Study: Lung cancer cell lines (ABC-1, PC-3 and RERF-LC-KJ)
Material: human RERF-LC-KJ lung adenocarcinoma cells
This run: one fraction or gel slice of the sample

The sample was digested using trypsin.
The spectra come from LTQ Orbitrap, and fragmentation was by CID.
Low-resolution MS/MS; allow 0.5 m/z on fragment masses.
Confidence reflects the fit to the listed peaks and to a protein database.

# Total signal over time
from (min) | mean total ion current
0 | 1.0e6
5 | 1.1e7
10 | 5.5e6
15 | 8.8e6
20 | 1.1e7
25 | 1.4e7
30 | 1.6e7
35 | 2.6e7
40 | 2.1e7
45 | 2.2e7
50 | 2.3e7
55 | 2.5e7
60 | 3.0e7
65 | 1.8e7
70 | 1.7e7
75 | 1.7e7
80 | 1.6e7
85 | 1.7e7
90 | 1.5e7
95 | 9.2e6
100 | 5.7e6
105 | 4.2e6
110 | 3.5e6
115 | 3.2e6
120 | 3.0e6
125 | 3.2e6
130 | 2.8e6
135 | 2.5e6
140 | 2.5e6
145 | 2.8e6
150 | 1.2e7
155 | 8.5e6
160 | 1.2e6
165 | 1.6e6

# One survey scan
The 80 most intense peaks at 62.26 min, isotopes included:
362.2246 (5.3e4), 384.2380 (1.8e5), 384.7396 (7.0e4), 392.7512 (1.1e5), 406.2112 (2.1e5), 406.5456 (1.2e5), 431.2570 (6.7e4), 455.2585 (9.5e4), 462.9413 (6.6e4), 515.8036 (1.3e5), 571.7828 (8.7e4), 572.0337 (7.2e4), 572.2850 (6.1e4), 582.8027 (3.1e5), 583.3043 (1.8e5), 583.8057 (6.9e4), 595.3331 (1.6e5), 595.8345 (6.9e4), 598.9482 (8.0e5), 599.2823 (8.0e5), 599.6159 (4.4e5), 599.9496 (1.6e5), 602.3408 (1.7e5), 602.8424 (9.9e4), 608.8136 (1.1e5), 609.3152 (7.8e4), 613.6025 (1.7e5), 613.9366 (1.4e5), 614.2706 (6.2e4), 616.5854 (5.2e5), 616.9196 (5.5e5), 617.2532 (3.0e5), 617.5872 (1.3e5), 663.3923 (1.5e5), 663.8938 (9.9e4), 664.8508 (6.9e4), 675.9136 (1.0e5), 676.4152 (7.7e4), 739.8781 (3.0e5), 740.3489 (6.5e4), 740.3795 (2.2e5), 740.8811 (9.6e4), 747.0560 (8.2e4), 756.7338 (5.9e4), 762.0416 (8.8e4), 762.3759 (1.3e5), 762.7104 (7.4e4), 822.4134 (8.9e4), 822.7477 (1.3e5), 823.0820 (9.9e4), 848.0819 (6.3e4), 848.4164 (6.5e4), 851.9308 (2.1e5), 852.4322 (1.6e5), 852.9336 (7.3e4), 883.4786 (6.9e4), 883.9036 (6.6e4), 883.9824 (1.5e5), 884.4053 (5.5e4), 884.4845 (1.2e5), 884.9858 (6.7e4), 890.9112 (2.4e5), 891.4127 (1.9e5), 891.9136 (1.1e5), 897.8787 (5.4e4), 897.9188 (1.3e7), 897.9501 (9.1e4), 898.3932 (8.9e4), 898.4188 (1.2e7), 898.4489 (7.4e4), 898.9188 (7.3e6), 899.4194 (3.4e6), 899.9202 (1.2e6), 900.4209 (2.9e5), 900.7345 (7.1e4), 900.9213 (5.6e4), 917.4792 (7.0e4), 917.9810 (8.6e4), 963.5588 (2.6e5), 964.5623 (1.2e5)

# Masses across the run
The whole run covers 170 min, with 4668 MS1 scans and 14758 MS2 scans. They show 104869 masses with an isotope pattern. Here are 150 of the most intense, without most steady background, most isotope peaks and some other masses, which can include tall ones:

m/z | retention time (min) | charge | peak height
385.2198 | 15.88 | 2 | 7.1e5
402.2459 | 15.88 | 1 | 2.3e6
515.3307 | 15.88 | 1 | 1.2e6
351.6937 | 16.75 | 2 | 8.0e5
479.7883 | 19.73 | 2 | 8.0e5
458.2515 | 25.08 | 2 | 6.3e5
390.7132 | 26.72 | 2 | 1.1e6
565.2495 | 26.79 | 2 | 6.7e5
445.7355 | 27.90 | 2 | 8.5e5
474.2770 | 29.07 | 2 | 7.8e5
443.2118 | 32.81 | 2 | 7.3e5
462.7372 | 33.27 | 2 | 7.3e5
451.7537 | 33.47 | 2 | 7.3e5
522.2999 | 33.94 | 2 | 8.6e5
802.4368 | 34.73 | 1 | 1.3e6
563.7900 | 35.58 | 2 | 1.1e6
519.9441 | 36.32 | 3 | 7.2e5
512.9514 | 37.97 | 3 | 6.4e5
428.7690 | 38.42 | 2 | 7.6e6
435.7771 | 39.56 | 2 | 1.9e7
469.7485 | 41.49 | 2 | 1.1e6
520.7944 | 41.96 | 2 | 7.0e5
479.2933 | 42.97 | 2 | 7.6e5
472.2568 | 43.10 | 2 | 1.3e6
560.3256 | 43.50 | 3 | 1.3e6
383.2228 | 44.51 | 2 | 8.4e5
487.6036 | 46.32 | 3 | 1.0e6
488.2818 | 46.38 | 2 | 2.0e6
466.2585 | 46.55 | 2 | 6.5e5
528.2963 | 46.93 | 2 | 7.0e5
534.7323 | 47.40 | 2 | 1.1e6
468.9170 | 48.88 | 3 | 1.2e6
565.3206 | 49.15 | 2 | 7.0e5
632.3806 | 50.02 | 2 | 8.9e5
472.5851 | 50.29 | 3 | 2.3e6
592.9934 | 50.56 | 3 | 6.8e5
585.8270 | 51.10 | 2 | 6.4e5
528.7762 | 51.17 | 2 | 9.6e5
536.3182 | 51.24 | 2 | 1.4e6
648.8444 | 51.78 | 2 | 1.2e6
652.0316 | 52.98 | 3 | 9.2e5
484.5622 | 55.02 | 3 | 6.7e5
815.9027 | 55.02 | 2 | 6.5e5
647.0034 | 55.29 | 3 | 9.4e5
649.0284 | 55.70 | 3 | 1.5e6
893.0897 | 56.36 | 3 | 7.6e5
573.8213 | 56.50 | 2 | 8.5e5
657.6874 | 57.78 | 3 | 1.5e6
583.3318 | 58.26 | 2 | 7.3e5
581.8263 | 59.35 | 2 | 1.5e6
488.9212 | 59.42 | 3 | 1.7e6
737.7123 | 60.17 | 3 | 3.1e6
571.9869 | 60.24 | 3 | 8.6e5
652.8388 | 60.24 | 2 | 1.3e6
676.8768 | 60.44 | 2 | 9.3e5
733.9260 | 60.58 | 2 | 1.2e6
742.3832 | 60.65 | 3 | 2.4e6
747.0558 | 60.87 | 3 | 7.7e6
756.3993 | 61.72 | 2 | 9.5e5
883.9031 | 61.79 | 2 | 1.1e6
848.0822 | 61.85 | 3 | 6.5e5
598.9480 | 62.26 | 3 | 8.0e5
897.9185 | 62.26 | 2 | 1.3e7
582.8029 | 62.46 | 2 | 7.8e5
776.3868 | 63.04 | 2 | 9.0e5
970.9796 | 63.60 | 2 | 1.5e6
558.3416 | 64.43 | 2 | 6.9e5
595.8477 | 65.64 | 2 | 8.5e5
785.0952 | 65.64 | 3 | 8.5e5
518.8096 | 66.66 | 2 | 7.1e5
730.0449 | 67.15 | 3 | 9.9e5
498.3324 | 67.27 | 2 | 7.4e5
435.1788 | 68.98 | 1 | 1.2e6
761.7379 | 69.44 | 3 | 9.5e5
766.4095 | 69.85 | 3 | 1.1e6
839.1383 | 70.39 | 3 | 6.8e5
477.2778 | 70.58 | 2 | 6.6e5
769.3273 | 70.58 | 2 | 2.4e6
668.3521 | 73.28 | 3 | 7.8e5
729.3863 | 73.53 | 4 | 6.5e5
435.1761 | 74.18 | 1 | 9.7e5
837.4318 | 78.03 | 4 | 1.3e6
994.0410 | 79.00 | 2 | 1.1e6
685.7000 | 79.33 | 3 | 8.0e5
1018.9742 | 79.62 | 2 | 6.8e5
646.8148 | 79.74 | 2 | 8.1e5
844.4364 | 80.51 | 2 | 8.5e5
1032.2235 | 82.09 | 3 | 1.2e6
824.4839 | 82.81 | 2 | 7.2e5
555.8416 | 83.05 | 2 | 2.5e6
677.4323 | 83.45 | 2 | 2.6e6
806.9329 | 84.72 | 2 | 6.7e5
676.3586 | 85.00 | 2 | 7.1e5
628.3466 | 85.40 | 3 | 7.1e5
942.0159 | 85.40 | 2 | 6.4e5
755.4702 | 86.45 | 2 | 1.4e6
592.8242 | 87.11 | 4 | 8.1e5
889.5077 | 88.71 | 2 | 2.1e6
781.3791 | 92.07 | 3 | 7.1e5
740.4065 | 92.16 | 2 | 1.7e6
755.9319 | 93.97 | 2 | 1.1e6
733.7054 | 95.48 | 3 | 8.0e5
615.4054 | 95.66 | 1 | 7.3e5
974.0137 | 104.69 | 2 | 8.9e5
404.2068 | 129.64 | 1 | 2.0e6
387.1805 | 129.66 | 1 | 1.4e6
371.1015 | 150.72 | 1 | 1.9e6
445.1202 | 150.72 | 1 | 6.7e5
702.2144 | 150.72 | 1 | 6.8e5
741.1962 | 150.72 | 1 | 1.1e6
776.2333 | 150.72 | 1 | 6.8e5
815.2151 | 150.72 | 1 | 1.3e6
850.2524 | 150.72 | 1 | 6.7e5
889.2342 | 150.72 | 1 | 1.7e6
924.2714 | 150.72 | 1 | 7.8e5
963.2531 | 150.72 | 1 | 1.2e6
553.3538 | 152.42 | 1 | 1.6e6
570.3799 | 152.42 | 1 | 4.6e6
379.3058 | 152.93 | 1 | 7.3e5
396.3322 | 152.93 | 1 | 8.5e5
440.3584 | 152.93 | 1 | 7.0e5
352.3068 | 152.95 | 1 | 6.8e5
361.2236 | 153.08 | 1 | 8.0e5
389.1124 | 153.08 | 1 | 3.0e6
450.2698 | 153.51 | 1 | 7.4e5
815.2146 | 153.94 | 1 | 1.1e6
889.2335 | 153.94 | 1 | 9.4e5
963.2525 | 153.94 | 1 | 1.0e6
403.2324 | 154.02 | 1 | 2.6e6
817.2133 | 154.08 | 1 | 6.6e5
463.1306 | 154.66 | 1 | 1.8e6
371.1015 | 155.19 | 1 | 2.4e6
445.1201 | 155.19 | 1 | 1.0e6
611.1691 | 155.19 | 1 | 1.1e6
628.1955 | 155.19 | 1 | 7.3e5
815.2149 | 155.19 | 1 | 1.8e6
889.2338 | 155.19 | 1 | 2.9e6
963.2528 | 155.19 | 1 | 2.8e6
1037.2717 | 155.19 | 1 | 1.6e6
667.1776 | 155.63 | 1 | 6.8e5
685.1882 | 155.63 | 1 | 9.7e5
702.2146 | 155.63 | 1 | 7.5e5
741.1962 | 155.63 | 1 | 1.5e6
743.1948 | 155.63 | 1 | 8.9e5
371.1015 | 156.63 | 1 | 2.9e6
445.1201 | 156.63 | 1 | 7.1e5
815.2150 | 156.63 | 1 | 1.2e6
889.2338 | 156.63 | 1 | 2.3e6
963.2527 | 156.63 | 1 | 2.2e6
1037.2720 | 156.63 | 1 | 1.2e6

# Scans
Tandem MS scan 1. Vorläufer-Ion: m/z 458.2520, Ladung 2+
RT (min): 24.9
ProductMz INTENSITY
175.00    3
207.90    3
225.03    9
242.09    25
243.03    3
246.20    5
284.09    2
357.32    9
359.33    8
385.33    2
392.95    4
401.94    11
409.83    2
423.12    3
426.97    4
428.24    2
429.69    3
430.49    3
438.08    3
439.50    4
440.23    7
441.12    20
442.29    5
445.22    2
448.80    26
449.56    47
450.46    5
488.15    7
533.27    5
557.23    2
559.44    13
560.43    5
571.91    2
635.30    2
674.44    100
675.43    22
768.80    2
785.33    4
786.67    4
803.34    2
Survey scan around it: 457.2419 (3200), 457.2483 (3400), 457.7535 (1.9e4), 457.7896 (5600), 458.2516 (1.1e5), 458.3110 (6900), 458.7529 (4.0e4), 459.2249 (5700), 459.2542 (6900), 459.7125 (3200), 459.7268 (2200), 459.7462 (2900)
Annotation: 674.44 y6+; 449.56 precursor-H2O++; 242.09 b2+; 675.43 y6+ isotope; 559.44 y5+; 401.94 y7++; 225.03 b2-NH3+; 357.32 b3+; 359.33 y3+; 246.20 y2+; 560.43 y5+ isotope; 175.00 y1+; 557.23 b5+; 428.24 b4+
First choice: LQDAEIAR 0.99
From: Protein S100-A6 (S100A6, P06703)

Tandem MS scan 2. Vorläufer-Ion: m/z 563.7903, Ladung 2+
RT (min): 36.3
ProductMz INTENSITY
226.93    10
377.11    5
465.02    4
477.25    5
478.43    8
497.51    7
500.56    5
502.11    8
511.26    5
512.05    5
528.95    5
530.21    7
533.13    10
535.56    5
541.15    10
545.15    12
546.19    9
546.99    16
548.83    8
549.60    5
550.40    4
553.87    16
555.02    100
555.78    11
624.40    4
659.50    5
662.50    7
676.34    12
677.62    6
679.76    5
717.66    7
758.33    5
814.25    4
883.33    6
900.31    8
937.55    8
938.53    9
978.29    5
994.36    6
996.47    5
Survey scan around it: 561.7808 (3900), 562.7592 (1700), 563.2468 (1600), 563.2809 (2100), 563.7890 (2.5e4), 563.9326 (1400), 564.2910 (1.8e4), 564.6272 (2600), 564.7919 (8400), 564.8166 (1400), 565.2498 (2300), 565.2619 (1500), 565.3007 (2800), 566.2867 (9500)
Annotation: 555.02 precursor-H2O++; 676.34 b6+; 226.93 b2+; 937.55 b8+; 900.31 y8+; 994.36 b9+; 883.33 y8-NH3+; 996.47 y9-NH3+
First choice: IITHPNFNGN 0.95
From: Trypsin (P00761, Sus scrofa), a common contaminant

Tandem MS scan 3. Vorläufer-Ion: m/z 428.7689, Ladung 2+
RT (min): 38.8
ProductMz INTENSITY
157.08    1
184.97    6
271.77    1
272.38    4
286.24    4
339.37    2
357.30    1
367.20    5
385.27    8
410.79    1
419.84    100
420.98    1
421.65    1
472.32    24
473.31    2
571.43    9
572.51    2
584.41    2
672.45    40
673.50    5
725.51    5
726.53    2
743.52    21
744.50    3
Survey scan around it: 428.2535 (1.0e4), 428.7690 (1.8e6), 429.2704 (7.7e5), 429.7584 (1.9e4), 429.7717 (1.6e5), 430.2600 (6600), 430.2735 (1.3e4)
Annotation: 419.84 precursor-H2O++; 472.32 y4+ or b5+; 286.24 a3+
First choice: VTIASLPR 0.55; none of these 0.45
From: Inositol 1,4,5-triphosphate receptor associated 2 (IRAG2, Q12912), if the peptide is right

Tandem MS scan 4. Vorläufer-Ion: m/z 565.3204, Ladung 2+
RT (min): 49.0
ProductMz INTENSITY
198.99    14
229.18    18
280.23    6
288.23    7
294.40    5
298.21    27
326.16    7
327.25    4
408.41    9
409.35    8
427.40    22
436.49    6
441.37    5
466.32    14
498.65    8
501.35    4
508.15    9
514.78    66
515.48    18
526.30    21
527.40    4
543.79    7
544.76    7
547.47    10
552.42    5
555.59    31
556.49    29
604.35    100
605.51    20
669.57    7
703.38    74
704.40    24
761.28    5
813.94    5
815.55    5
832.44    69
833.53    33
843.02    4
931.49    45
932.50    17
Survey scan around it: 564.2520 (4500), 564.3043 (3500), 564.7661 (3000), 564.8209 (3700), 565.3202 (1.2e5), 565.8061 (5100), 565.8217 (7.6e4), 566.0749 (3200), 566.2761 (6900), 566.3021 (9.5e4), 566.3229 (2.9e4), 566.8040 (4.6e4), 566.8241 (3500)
Annotation: 604.35 y6+; 703.38 y7+; 832.44 y8+; 514.78 y10++; 931.49 y9+; 833.53 y8+ isotope; 298.21 b3+; 427.40 b4+; 526.30 b5+; 605.51 y6+ isotope; 932.50 y9+ isotope; 198.99 b2+; 466.32 y9++; 280.23 b3-H2O+; 815.55 y8-NH3+; 761.28 b8-H2O+; 527.40 b5+ isotope
First choice: TPVEVPVGGFK 0.99
From: Plectin (PLEC, Q15149)

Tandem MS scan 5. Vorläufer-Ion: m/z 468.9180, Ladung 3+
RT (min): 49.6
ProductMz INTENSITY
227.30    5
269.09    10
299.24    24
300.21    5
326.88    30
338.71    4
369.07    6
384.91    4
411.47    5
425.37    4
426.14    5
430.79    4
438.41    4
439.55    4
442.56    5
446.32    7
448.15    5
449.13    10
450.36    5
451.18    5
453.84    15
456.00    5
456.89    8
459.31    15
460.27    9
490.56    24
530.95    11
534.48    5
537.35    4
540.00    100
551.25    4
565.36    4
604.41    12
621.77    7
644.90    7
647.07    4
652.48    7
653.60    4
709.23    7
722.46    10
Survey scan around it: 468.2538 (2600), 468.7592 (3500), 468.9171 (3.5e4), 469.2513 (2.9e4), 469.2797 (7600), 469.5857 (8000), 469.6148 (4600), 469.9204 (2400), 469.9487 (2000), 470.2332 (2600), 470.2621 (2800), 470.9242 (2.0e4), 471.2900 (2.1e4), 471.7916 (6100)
Annotation: 540.00 y10++; 326.88 y6++ or b2+; 490.56 y9++; 530.95 y10-H2O++; 449.13 y4-NH3+; 269.09 y5++; 369.07 y3+; 426.14 b3+; 448.15 y4-H2O+; 537.35 y5+
First choice: YYVTIIDAPGHR 0.99
From: Elongation factor 1-alpha 1 (EEF1A1, P68104) (or a close relative)

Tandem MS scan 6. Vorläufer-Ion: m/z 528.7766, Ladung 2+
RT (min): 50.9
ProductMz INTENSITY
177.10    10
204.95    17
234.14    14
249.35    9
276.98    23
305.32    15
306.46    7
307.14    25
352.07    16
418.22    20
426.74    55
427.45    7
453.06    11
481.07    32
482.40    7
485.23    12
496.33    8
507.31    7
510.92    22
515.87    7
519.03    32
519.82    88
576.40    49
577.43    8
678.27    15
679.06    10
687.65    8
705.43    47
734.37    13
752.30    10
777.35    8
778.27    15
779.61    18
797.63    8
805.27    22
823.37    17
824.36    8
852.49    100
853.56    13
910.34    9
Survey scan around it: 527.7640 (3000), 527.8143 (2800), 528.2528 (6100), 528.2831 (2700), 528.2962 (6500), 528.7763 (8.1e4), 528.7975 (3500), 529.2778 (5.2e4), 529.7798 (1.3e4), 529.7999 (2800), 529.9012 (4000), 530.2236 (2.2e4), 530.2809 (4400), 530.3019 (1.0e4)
Annotation: 852.49 y8+; 519.82 precursor-H2O++; 426.74 y8++; 576.40 y6+; 705.43 y7+; 481.07 b4+; 805.27 b8-H2O+; 418.22 y4+; 204.95 b2+; 823.37 b8+; 352.07 b3+; 305.32 y3+; 234.14 y2+; 734.37 b7-H2O+; 853.56 y8+ isotope; 453.06 a4+; 177.10 a2+; 752.30 b7+; 910.34 b9+; 824.36 b8+ isotope; 577.43 y6+ isotope
First choice: GFFEGTIASK 0.99
From: Coatomer subunit alpha (COPA, P53621)

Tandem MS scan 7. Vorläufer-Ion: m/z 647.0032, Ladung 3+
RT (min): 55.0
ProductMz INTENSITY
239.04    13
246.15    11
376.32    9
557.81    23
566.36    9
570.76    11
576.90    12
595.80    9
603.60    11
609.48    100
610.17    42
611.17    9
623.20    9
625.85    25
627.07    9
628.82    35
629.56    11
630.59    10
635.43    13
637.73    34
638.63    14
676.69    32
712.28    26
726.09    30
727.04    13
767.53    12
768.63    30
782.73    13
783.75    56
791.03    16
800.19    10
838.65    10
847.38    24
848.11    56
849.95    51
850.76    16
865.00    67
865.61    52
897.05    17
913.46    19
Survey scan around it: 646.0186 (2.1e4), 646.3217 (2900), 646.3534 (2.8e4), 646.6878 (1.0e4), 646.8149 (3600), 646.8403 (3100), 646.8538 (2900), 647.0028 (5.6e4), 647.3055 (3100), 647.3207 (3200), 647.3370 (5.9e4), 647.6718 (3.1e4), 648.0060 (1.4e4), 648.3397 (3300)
Annotation: 609.48 y16+++; 865.00 y15++; 783.75 y14++; 676.69 y12++; 726.09 y13++; 712.28 y6+; 625.85 y11++; 847.38 b15++; 557.81 b10++; 913.46 y16++; 897.05 b16++; 246.15 y2+
First choice: LPYDVTPEQALAHEEVK 0.99
From: Ras GTPase-activating-like protein IQGAP1 (IQGAP1, P46940)

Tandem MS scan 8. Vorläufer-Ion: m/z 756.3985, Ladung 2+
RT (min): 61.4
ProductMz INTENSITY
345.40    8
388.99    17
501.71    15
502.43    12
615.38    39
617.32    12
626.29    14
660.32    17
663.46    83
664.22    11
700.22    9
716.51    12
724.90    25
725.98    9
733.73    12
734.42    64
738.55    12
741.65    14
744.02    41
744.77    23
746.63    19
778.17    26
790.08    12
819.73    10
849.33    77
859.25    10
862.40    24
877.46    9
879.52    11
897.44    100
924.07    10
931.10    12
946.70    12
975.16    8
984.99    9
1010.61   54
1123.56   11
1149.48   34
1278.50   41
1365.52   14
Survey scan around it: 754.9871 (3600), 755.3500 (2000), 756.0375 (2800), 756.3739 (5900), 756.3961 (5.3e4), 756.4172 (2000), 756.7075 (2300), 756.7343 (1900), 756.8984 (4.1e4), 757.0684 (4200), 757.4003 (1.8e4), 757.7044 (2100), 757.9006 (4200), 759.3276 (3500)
Annotation: 897.44 y8+; 663.46 y6+; 849.33 b7+; 734.42 y7+; 1010.61 y9+; 1278.50 b11+; 615.38 b5+; 1149.48 b10+; 778.17 b6+; 388.99 b3+; 1365.52 b12+; 626.29 y11++; 502.43 b4+; 1123.56 y10+
First choice: IFQILYANEGESK 0.99
From: Rho-associated protein kinase 2 (ROCK2, O75116)

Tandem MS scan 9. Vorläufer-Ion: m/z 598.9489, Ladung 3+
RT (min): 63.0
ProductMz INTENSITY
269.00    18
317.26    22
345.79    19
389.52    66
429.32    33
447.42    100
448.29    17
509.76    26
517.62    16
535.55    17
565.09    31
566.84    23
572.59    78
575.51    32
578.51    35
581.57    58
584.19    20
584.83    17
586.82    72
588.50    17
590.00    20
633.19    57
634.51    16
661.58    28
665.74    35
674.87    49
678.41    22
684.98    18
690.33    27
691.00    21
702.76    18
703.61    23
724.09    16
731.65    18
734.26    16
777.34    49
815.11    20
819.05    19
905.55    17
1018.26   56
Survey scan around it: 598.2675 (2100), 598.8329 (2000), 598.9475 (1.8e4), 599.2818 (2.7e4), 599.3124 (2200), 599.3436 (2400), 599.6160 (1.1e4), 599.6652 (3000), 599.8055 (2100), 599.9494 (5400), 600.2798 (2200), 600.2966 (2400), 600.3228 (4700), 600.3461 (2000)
Annotation: 581.57 y12++; 633.19 b7+; 690.33 b8+; 317.26 b7++; 819.05 y17++; 731.65 b16++; 905.55 y9+; 517.62 y10++ or b12++
First choice: TGTTGQSGAESGTTEPSAR 0.65; ETSM(ox)TEPSEPGSKAEAK 0.25
From: Mucin-19 (MUC19, Q7Z5P9), if the peptide is right

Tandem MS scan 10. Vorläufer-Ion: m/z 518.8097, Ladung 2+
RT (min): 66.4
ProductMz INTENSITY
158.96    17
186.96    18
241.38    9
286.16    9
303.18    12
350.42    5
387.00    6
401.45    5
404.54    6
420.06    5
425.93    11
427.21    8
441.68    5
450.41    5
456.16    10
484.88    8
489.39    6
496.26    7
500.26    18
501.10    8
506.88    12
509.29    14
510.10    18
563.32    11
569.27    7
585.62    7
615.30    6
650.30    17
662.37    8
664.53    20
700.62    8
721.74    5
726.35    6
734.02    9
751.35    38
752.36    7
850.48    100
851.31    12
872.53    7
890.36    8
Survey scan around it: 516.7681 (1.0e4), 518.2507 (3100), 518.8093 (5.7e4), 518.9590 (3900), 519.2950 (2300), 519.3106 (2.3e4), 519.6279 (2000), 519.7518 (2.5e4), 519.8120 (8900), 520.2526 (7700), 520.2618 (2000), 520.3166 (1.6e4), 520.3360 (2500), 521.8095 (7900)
Annotation: 850.48 y8+; 751.35 y7+; 186.96 b2+; 158.96 a2+; 650.30 y6+; 851.31 y8+ isotope; 303.18 y3+; 425.93 y8++; 563.32 y5+; 456.16 b5-H2O+; 286.16 b3+; 890.36 b9+; 872.53 b9-H2O+; 569.27 b6-H2O+; 752.36 y7+ isotope; 387.00 b4+; 450.41 y4+
First choice: SVVTSIFGVK 0.99
From: Isoleucine--tRNA ligase, cytoplasmic (IARS1, P41252)

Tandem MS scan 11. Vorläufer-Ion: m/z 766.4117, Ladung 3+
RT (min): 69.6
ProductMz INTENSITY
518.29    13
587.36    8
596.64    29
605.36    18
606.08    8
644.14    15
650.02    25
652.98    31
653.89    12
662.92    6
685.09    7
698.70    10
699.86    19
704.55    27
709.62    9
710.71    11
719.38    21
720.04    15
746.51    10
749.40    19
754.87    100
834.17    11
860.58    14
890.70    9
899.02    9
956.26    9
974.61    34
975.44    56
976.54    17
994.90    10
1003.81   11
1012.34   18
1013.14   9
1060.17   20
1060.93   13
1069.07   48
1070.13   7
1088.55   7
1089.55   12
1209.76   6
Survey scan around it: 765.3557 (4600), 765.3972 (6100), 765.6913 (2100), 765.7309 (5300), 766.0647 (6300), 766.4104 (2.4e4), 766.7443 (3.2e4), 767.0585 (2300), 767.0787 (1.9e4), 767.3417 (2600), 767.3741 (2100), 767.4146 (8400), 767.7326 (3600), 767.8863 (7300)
Annotation: 975.44 b9+; 652.98 y12-H2O++; 605.36 y11++; 976.54 b9+ isotope; 644.14 b12++ or b6-NH3+; 956.26 b18-H2O++; 1088.55 b10+; 1209.76 y11+
First choice: NTQMVSSNIITPISLDDVPPR 0.60; none of these 0.40
From: High affinity cAMP-specific and IBMX-insensitive 3',5'-cyclic phosphodiesterase 8A (PDE8A, O60658), if the peptide is right

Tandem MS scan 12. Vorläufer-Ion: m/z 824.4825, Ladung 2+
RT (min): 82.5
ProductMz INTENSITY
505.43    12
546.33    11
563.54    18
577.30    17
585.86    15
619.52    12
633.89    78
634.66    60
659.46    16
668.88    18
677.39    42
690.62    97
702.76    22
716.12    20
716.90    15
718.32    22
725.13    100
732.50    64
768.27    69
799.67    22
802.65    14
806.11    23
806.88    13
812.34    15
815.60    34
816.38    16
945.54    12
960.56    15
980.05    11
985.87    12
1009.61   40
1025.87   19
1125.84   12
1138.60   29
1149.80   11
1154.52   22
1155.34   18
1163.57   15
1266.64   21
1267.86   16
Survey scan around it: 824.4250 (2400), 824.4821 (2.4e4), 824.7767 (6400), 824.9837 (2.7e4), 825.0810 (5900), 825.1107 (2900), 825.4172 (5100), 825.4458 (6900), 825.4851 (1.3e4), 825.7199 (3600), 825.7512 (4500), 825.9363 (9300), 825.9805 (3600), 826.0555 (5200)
Annotation: 690.62 b13++ or y12++; 633.89 b12++; 768.27 y14++; 815.60 precursor-H2O++; 1138.60 b11+; 1154.52 y10+; 1266.64 b12+; 1155.34 y10+ isotope; 563.54 b6-H2O+
First choice: IPGLLSPHPLLQLSY 0.98
From: Fatty acid synthase (FASN, P49327)

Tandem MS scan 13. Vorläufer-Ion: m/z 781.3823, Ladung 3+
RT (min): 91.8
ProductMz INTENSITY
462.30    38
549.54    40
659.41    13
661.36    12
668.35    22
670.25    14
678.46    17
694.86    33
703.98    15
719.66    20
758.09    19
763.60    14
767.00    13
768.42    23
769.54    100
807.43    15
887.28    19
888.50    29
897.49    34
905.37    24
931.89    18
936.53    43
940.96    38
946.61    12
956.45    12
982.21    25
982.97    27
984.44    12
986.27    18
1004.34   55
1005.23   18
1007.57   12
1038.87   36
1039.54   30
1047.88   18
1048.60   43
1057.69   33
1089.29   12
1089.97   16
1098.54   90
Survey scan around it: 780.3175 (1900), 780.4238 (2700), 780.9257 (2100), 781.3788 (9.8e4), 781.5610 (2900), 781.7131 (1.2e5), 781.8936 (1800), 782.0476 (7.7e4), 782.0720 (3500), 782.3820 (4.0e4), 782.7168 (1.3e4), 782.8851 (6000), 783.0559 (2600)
Annotation: 1098.54 b20++; 1004.34 b9+; 936.53 y8+; 549.54 y5+; 462.30 y4+; 940.96 b17++; 897.49 b16++; 1057.69 y19++; 694.86 b13-H2O++; 905.37 b8+; 768.42 b14++; 668.35 b12++; 719.66 y13++; 1047.88 b19++; 931.89 b17-H2O++; 1005.23 b9+ isotope; 678.46 y6+; 703.98 b13++; 807.43 y7+; 670.25 y12++; 767.00 y14-H2O++; 659.41 b12-H2O++; 1007.57 y9+
First choice: VESVFETLVEDSAEEESTLTK 0.90
From: Hypoxia up-regulated protein 1 (HYOU1, Q9Y4L1)

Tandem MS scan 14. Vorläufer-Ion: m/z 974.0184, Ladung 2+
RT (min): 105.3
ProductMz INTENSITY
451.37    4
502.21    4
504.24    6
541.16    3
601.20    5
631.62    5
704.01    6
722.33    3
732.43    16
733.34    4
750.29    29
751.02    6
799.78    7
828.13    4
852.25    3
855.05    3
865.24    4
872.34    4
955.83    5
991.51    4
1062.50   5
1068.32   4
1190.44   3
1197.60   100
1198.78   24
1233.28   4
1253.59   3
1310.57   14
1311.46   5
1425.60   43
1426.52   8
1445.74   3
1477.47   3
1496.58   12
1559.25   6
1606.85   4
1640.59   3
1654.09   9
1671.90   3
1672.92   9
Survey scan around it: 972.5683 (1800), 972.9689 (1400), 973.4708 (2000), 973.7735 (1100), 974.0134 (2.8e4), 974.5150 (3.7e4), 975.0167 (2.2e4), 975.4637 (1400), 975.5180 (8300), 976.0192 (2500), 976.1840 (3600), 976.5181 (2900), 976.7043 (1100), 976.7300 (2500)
Annotation: 1197.60 y10+; 1425.60 y12+; 750.29 b7+; 1198.78 y10+ isotope; 732.43 b7-H2O+; 1310.57 y11+; 1496.58 y13+; 1426.52 y12+ isotope; 504.24 b5-H2O+; 1062.50 a10+; 1311.46 y11+ isotope; 502.21 y4+; 451.37 b4+; 733.34 b7-H2O+ isotope; 865.24 y15++; 1671.90 b15+; 1445.74 b13+; 722.33 a7+
First choice: AFMTADLPNELIELLEK 0.99
From: Clathrin heavy chain 1 (CLTC, Q00610) (or a close relative)

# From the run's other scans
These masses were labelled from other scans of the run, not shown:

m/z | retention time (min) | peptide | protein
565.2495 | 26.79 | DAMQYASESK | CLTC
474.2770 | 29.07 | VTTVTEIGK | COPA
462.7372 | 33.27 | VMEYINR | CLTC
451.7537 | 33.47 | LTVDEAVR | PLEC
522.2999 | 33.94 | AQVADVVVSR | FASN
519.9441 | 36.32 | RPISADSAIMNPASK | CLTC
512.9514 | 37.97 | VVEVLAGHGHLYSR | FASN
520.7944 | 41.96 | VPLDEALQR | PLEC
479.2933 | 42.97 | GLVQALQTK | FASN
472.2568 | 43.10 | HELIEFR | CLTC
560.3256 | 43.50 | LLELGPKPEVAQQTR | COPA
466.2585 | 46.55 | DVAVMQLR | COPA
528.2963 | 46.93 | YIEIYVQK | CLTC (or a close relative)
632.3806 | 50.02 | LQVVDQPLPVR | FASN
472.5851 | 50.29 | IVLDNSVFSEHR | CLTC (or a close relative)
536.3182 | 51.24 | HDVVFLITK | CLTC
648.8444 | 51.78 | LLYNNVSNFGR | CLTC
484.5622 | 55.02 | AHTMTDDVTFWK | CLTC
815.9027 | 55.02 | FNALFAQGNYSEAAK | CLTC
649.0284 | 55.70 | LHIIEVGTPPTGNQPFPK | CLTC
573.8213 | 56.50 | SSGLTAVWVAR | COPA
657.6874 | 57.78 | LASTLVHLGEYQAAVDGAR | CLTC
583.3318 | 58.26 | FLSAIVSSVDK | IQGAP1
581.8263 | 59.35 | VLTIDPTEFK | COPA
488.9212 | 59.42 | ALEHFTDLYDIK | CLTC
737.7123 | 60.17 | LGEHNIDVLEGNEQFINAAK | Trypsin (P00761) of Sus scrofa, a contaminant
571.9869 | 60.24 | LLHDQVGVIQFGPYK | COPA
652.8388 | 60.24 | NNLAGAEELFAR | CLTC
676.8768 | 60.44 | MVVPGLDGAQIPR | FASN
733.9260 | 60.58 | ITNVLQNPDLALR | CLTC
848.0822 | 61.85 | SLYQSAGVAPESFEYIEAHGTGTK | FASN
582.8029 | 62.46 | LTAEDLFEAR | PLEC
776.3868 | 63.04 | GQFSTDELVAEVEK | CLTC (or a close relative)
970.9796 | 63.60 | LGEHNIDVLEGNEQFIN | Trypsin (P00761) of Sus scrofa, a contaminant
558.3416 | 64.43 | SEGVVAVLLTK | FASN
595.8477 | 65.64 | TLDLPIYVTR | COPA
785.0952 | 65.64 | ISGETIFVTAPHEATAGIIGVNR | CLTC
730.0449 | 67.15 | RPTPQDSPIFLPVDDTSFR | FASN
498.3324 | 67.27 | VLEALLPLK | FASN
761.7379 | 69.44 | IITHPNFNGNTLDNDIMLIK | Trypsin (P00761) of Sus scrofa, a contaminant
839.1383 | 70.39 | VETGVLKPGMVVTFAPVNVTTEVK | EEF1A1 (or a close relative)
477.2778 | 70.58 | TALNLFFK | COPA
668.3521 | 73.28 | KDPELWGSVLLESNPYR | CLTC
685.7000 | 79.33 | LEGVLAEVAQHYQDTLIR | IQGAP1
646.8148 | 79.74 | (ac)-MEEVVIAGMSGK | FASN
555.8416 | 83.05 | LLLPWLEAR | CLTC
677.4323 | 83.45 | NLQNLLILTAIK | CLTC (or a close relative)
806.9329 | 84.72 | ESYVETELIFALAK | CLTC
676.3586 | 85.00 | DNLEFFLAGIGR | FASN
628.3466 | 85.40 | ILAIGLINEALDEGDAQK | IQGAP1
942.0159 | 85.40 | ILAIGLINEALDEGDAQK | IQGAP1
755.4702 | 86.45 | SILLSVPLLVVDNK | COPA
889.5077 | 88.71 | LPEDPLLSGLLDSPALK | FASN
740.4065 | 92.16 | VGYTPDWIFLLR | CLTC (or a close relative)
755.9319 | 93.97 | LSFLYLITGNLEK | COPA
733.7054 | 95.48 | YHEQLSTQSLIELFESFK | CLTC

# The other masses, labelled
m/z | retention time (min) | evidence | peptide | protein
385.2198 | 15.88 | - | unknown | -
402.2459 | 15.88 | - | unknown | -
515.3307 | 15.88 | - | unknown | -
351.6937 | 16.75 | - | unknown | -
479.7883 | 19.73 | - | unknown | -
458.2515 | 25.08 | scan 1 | LQDAEIAR | S100A6
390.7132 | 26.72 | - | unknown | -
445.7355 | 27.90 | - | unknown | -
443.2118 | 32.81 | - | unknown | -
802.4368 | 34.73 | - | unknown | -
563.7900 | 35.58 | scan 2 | IITHPNFNGN | Trypsin (P00761) of Sus scrofa, a contaminant
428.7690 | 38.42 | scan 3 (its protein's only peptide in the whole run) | VTIASLPR (uncertain) | IRAG2, if the peptide is right (rests on one peptide)
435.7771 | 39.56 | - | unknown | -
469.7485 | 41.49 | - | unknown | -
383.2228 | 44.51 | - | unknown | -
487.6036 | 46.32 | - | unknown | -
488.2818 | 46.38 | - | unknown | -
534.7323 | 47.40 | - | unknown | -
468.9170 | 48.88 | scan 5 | YYVTIIDAPGHR | EEF1A1 (or a close relative)
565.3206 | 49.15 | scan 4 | TPVEVPVGGFK | PLEC
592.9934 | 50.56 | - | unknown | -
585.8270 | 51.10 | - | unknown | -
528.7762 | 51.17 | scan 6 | GFFEGTIASK | COPA
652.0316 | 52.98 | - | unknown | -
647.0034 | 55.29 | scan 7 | LPYDVTPEQALAHEEVK | IQGAP1
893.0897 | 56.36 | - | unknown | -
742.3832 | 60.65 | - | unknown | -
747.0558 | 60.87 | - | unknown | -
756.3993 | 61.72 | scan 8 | IFQILYANEGESK | ROCK2
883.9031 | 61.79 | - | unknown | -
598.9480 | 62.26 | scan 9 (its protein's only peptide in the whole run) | TGTTGQSGAESGTTEPSAR (uncertain) | MUC19, if the peptide is right (rests on one peptide)
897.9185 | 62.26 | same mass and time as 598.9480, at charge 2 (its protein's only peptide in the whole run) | TGTTGQSGAESGTTEPSAR (uncertain) | MUC19, if the peptide is right (rests on one peptide)
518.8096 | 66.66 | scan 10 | SVVTSIFGVK | IARS1
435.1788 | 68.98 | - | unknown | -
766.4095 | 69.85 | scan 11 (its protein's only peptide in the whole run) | NTQMVSSNIITPISLDDVPPR (uncertain) | PDE8A, if the peptide is right (rests on one peptide)
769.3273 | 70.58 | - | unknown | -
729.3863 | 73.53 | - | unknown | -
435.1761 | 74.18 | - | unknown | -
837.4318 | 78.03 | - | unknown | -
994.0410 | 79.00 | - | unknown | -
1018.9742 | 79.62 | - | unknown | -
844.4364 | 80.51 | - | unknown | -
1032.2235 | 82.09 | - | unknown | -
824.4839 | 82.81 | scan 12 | IPGLLSPHPLLQLSY | FASN
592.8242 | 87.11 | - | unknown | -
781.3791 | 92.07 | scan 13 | VESVFETLVEDSAEEESTLTK | HYOU1
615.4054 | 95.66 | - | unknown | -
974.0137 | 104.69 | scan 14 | AFMTADLPNELIELLEK | CLTC (or a close relative)
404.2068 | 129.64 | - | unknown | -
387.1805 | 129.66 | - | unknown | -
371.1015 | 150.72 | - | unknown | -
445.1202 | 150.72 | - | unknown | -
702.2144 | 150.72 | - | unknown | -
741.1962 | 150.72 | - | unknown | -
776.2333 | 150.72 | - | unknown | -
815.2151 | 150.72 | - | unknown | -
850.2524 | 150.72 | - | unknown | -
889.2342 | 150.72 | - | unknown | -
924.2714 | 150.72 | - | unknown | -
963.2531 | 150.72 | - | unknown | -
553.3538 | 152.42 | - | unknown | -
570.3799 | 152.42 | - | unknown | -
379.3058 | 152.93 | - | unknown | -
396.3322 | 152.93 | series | probably an ethoxylated polymer, in a series with steps of C2H4O | -
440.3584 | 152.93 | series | probably an ethoxylated polymer, in a series with steps of C2H4O | -
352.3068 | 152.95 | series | probably an ethoxylated polymer, in a series with steps of C2H4O | -
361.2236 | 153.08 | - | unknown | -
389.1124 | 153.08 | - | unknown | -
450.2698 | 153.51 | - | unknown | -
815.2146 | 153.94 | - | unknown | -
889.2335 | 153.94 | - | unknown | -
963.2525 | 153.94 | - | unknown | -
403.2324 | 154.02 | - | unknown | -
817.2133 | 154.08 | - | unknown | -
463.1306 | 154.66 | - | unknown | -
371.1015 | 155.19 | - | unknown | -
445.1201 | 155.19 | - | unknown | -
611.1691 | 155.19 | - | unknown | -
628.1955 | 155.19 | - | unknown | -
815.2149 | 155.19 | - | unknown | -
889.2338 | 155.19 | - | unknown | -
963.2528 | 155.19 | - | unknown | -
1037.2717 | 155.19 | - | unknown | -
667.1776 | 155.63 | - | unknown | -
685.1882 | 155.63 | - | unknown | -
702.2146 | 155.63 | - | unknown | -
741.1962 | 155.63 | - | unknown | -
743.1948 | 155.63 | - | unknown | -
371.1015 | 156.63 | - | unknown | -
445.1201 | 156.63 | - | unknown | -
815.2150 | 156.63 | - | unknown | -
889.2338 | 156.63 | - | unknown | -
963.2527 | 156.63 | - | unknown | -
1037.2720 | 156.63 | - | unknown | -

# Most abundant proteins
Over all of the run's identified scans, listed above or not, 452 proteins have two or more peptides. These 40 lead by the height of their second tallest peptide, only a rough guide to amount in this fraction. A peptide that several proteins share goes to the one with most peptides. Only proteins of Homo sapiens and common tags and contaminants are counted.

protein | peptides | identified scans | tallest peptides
Trypsin (P00761, Sus scrofa), a common contaminant | 11 | 50 | 1.1e7 3.1e6 1.5e6
Clathrin heavy chain 1 (CLTC, Q00610) | 85 | 155 | 2.6e6 2.5e6 2.3e6
Coatomer subunit alpha (COPA, P53621) | 54 | 87 | 1.5e6 1.4e6 1.3e6
Elongation factor 1-alpha 1 (EEF1A1, P68104) (or a close relative) | 14 | 25 | 1.7e6 1.2e6 8.4e5
Fatty acid synthase (FASN, P49327) | 102 | 152 | 2.1e6 9.9e5 9.3e5
Ubiquitin-ribosomal protein eL40 fusion protein (UBA52, P62987) (or a close relative) | 4 | 8 | 1.3e6 9.6e5 6.2e5
Ras GTPase-activating-like protein IQGAP1 (IQGAP1, P46940) | 71 | 106 | 9.4e5 8.0e5 7.3e5
Plectin (PLEC, Q15149) | 155 | 188 | 7.8e5 7.3e5 7.0e5
Isoleucine--tRNA ligase, cytoplasmic (IARS1, P41252) | 38 | 50 | 7.1e5 6.0e5 4.2e5
Hypoxia up-regulated protein 1 (HYOU1, Q9Y4L1) | 41 | 58 | 7.1e5 5.9e5 5.6e5
Bifunctional glutamate/proline--tRNA ligase (EPRS1, P07814) | 51 | 71 | 5.9e5 5.3e5 5.0e5
Kinectin (KTN1, Q86UP2) | 51 | 60 | 5.3e5 5.1e5 3.9e5
Heat shock protein HSP 90-beta (HSP90AB1, P08238) | 24 | 27 | 6.0e5 5.1e5 4.8e5
Integrin alpha-2 (ITGA2, P17301) | 32 | 43 | 5.7e5 4.8e5 4.0e5
Vigilin (HDLBP, Q00341) | 41 | 58 | 5.5e5 4.7e5 4.6e5
Desmoplakin (DSP, P15924) | 72 | 82 | 4.7e5 4.5e5 2.6e5
Filamin-B (FLNB, O75369) | 82 | 104 | 5.0e5 4.4e5 4.2e5
Actin, cytoplasmic 2 (ACTG1, P63261) (or a close relative) | 15 | 20 | 4.6e5 4.3e5 3.7e5
Microtubule-associated protein 4 (MAP4, P27816) | 36 | 46 | 4.2e5 4.2e5 3.8e5
Amino acid transporter heavy chain SLC3A2 (SLC3A2, P08195) | 18 | 22 | 4.9e5 4.2e5 3.6e5
Splicing factor 3B subunit 1 (SF3B1, O75533) | 35 | 50 | 5.1e5 4.1e5 2.8e5
Sarcoplasmic/endoplasmic reticulum calcium ATPase 2 (ATP2A2, P16615) | 23 | 29 | 4.3e5 4.0e5 3.8e5
Neuroblast differentiation-associated protein AHNAK (AHNAK, Q09666) | 79 | 81 | 4.1e5 3.9e5 2.8e5
Eukaryotic translation initiation factor 3 subunit A (EIF3A, Q14152) | 47 | 61 | 6.2e5 3.9e5 3.9e5
Ribosome-binding protein 1 (RRBP1, Q9P2E9) | 51 | 61 | 5.7e5 3.7e5 3.7e5
Leucine-rich PPR motif-containing protein, mitochondrial (LRPPRC, P42704) | 59 | 77 | 4.1e5 3.5e5 3.4e5
Heterogeneous nuclear ribonucleoprotein U (HNRNPU, Q00839) | 17 | 18 | 3.5e5 3.4e5 2.9e5
Protein S100-A6 (S100A6, P06703) | 2 | 2 | 6.3e5 3.4e5
Protein diaphanous homolog 1 (DIAPH1, O60610) | 35 | 45 | 3.4e5 3.2e5 3.0e5
L-lactate dehydrogenase A chain (LDHA, P00338) | 11 | 16 | 3.3e5 3.2e5 3.1e5
ATP-dependent RNA helicase A (DHX9, Q08211) | 27 | 38 | 3.6e5 3.1e5 3.0e5
Sodium/potassium-transporting ATPase subunit alpha-1 (ATP1A1, P05023) | 23 | 28 | 3.8e5 3.1e5 3.0e5
Inverted formin-2 (INF2, Q27J81) | 29 | 37 | 3.5e5 2.9e5 2.3e5
Valine--tRNA ligase (VARS1, P26640) | 26 | 34 | 3.7e5 2.8e5 2.4e5
Transferrin receptor protein 1 (TFRC, P02786) | 28 | 34 | 2.6e5 2.6e5 2.4e5
CAP-Gly domain-containing linker protein 1 (CLIP1, P30622) | 49 | 53 | 2.6e5 2.5e5 2.4e5
Eukaryotic translation initiation factor 5B (EIF5B, O60841) | 26 | 27 | 3.2e5 2.5e5 2.5e5
Epidermal growth factor receptor (EGFR, P00533) | 18 | 19 | 2.8e5 2.5e5 1.7e5
Reticulon-4 (RTN4, Q9NQC3) | 8 | 9 | 2.6e5 2.5e5 9.8e4
Spectrin alpha chain, non-erythrocytic 1 (SPTAN1, Q13813) | 74 | 80 | 3.0e5 2.4e5 2.0e5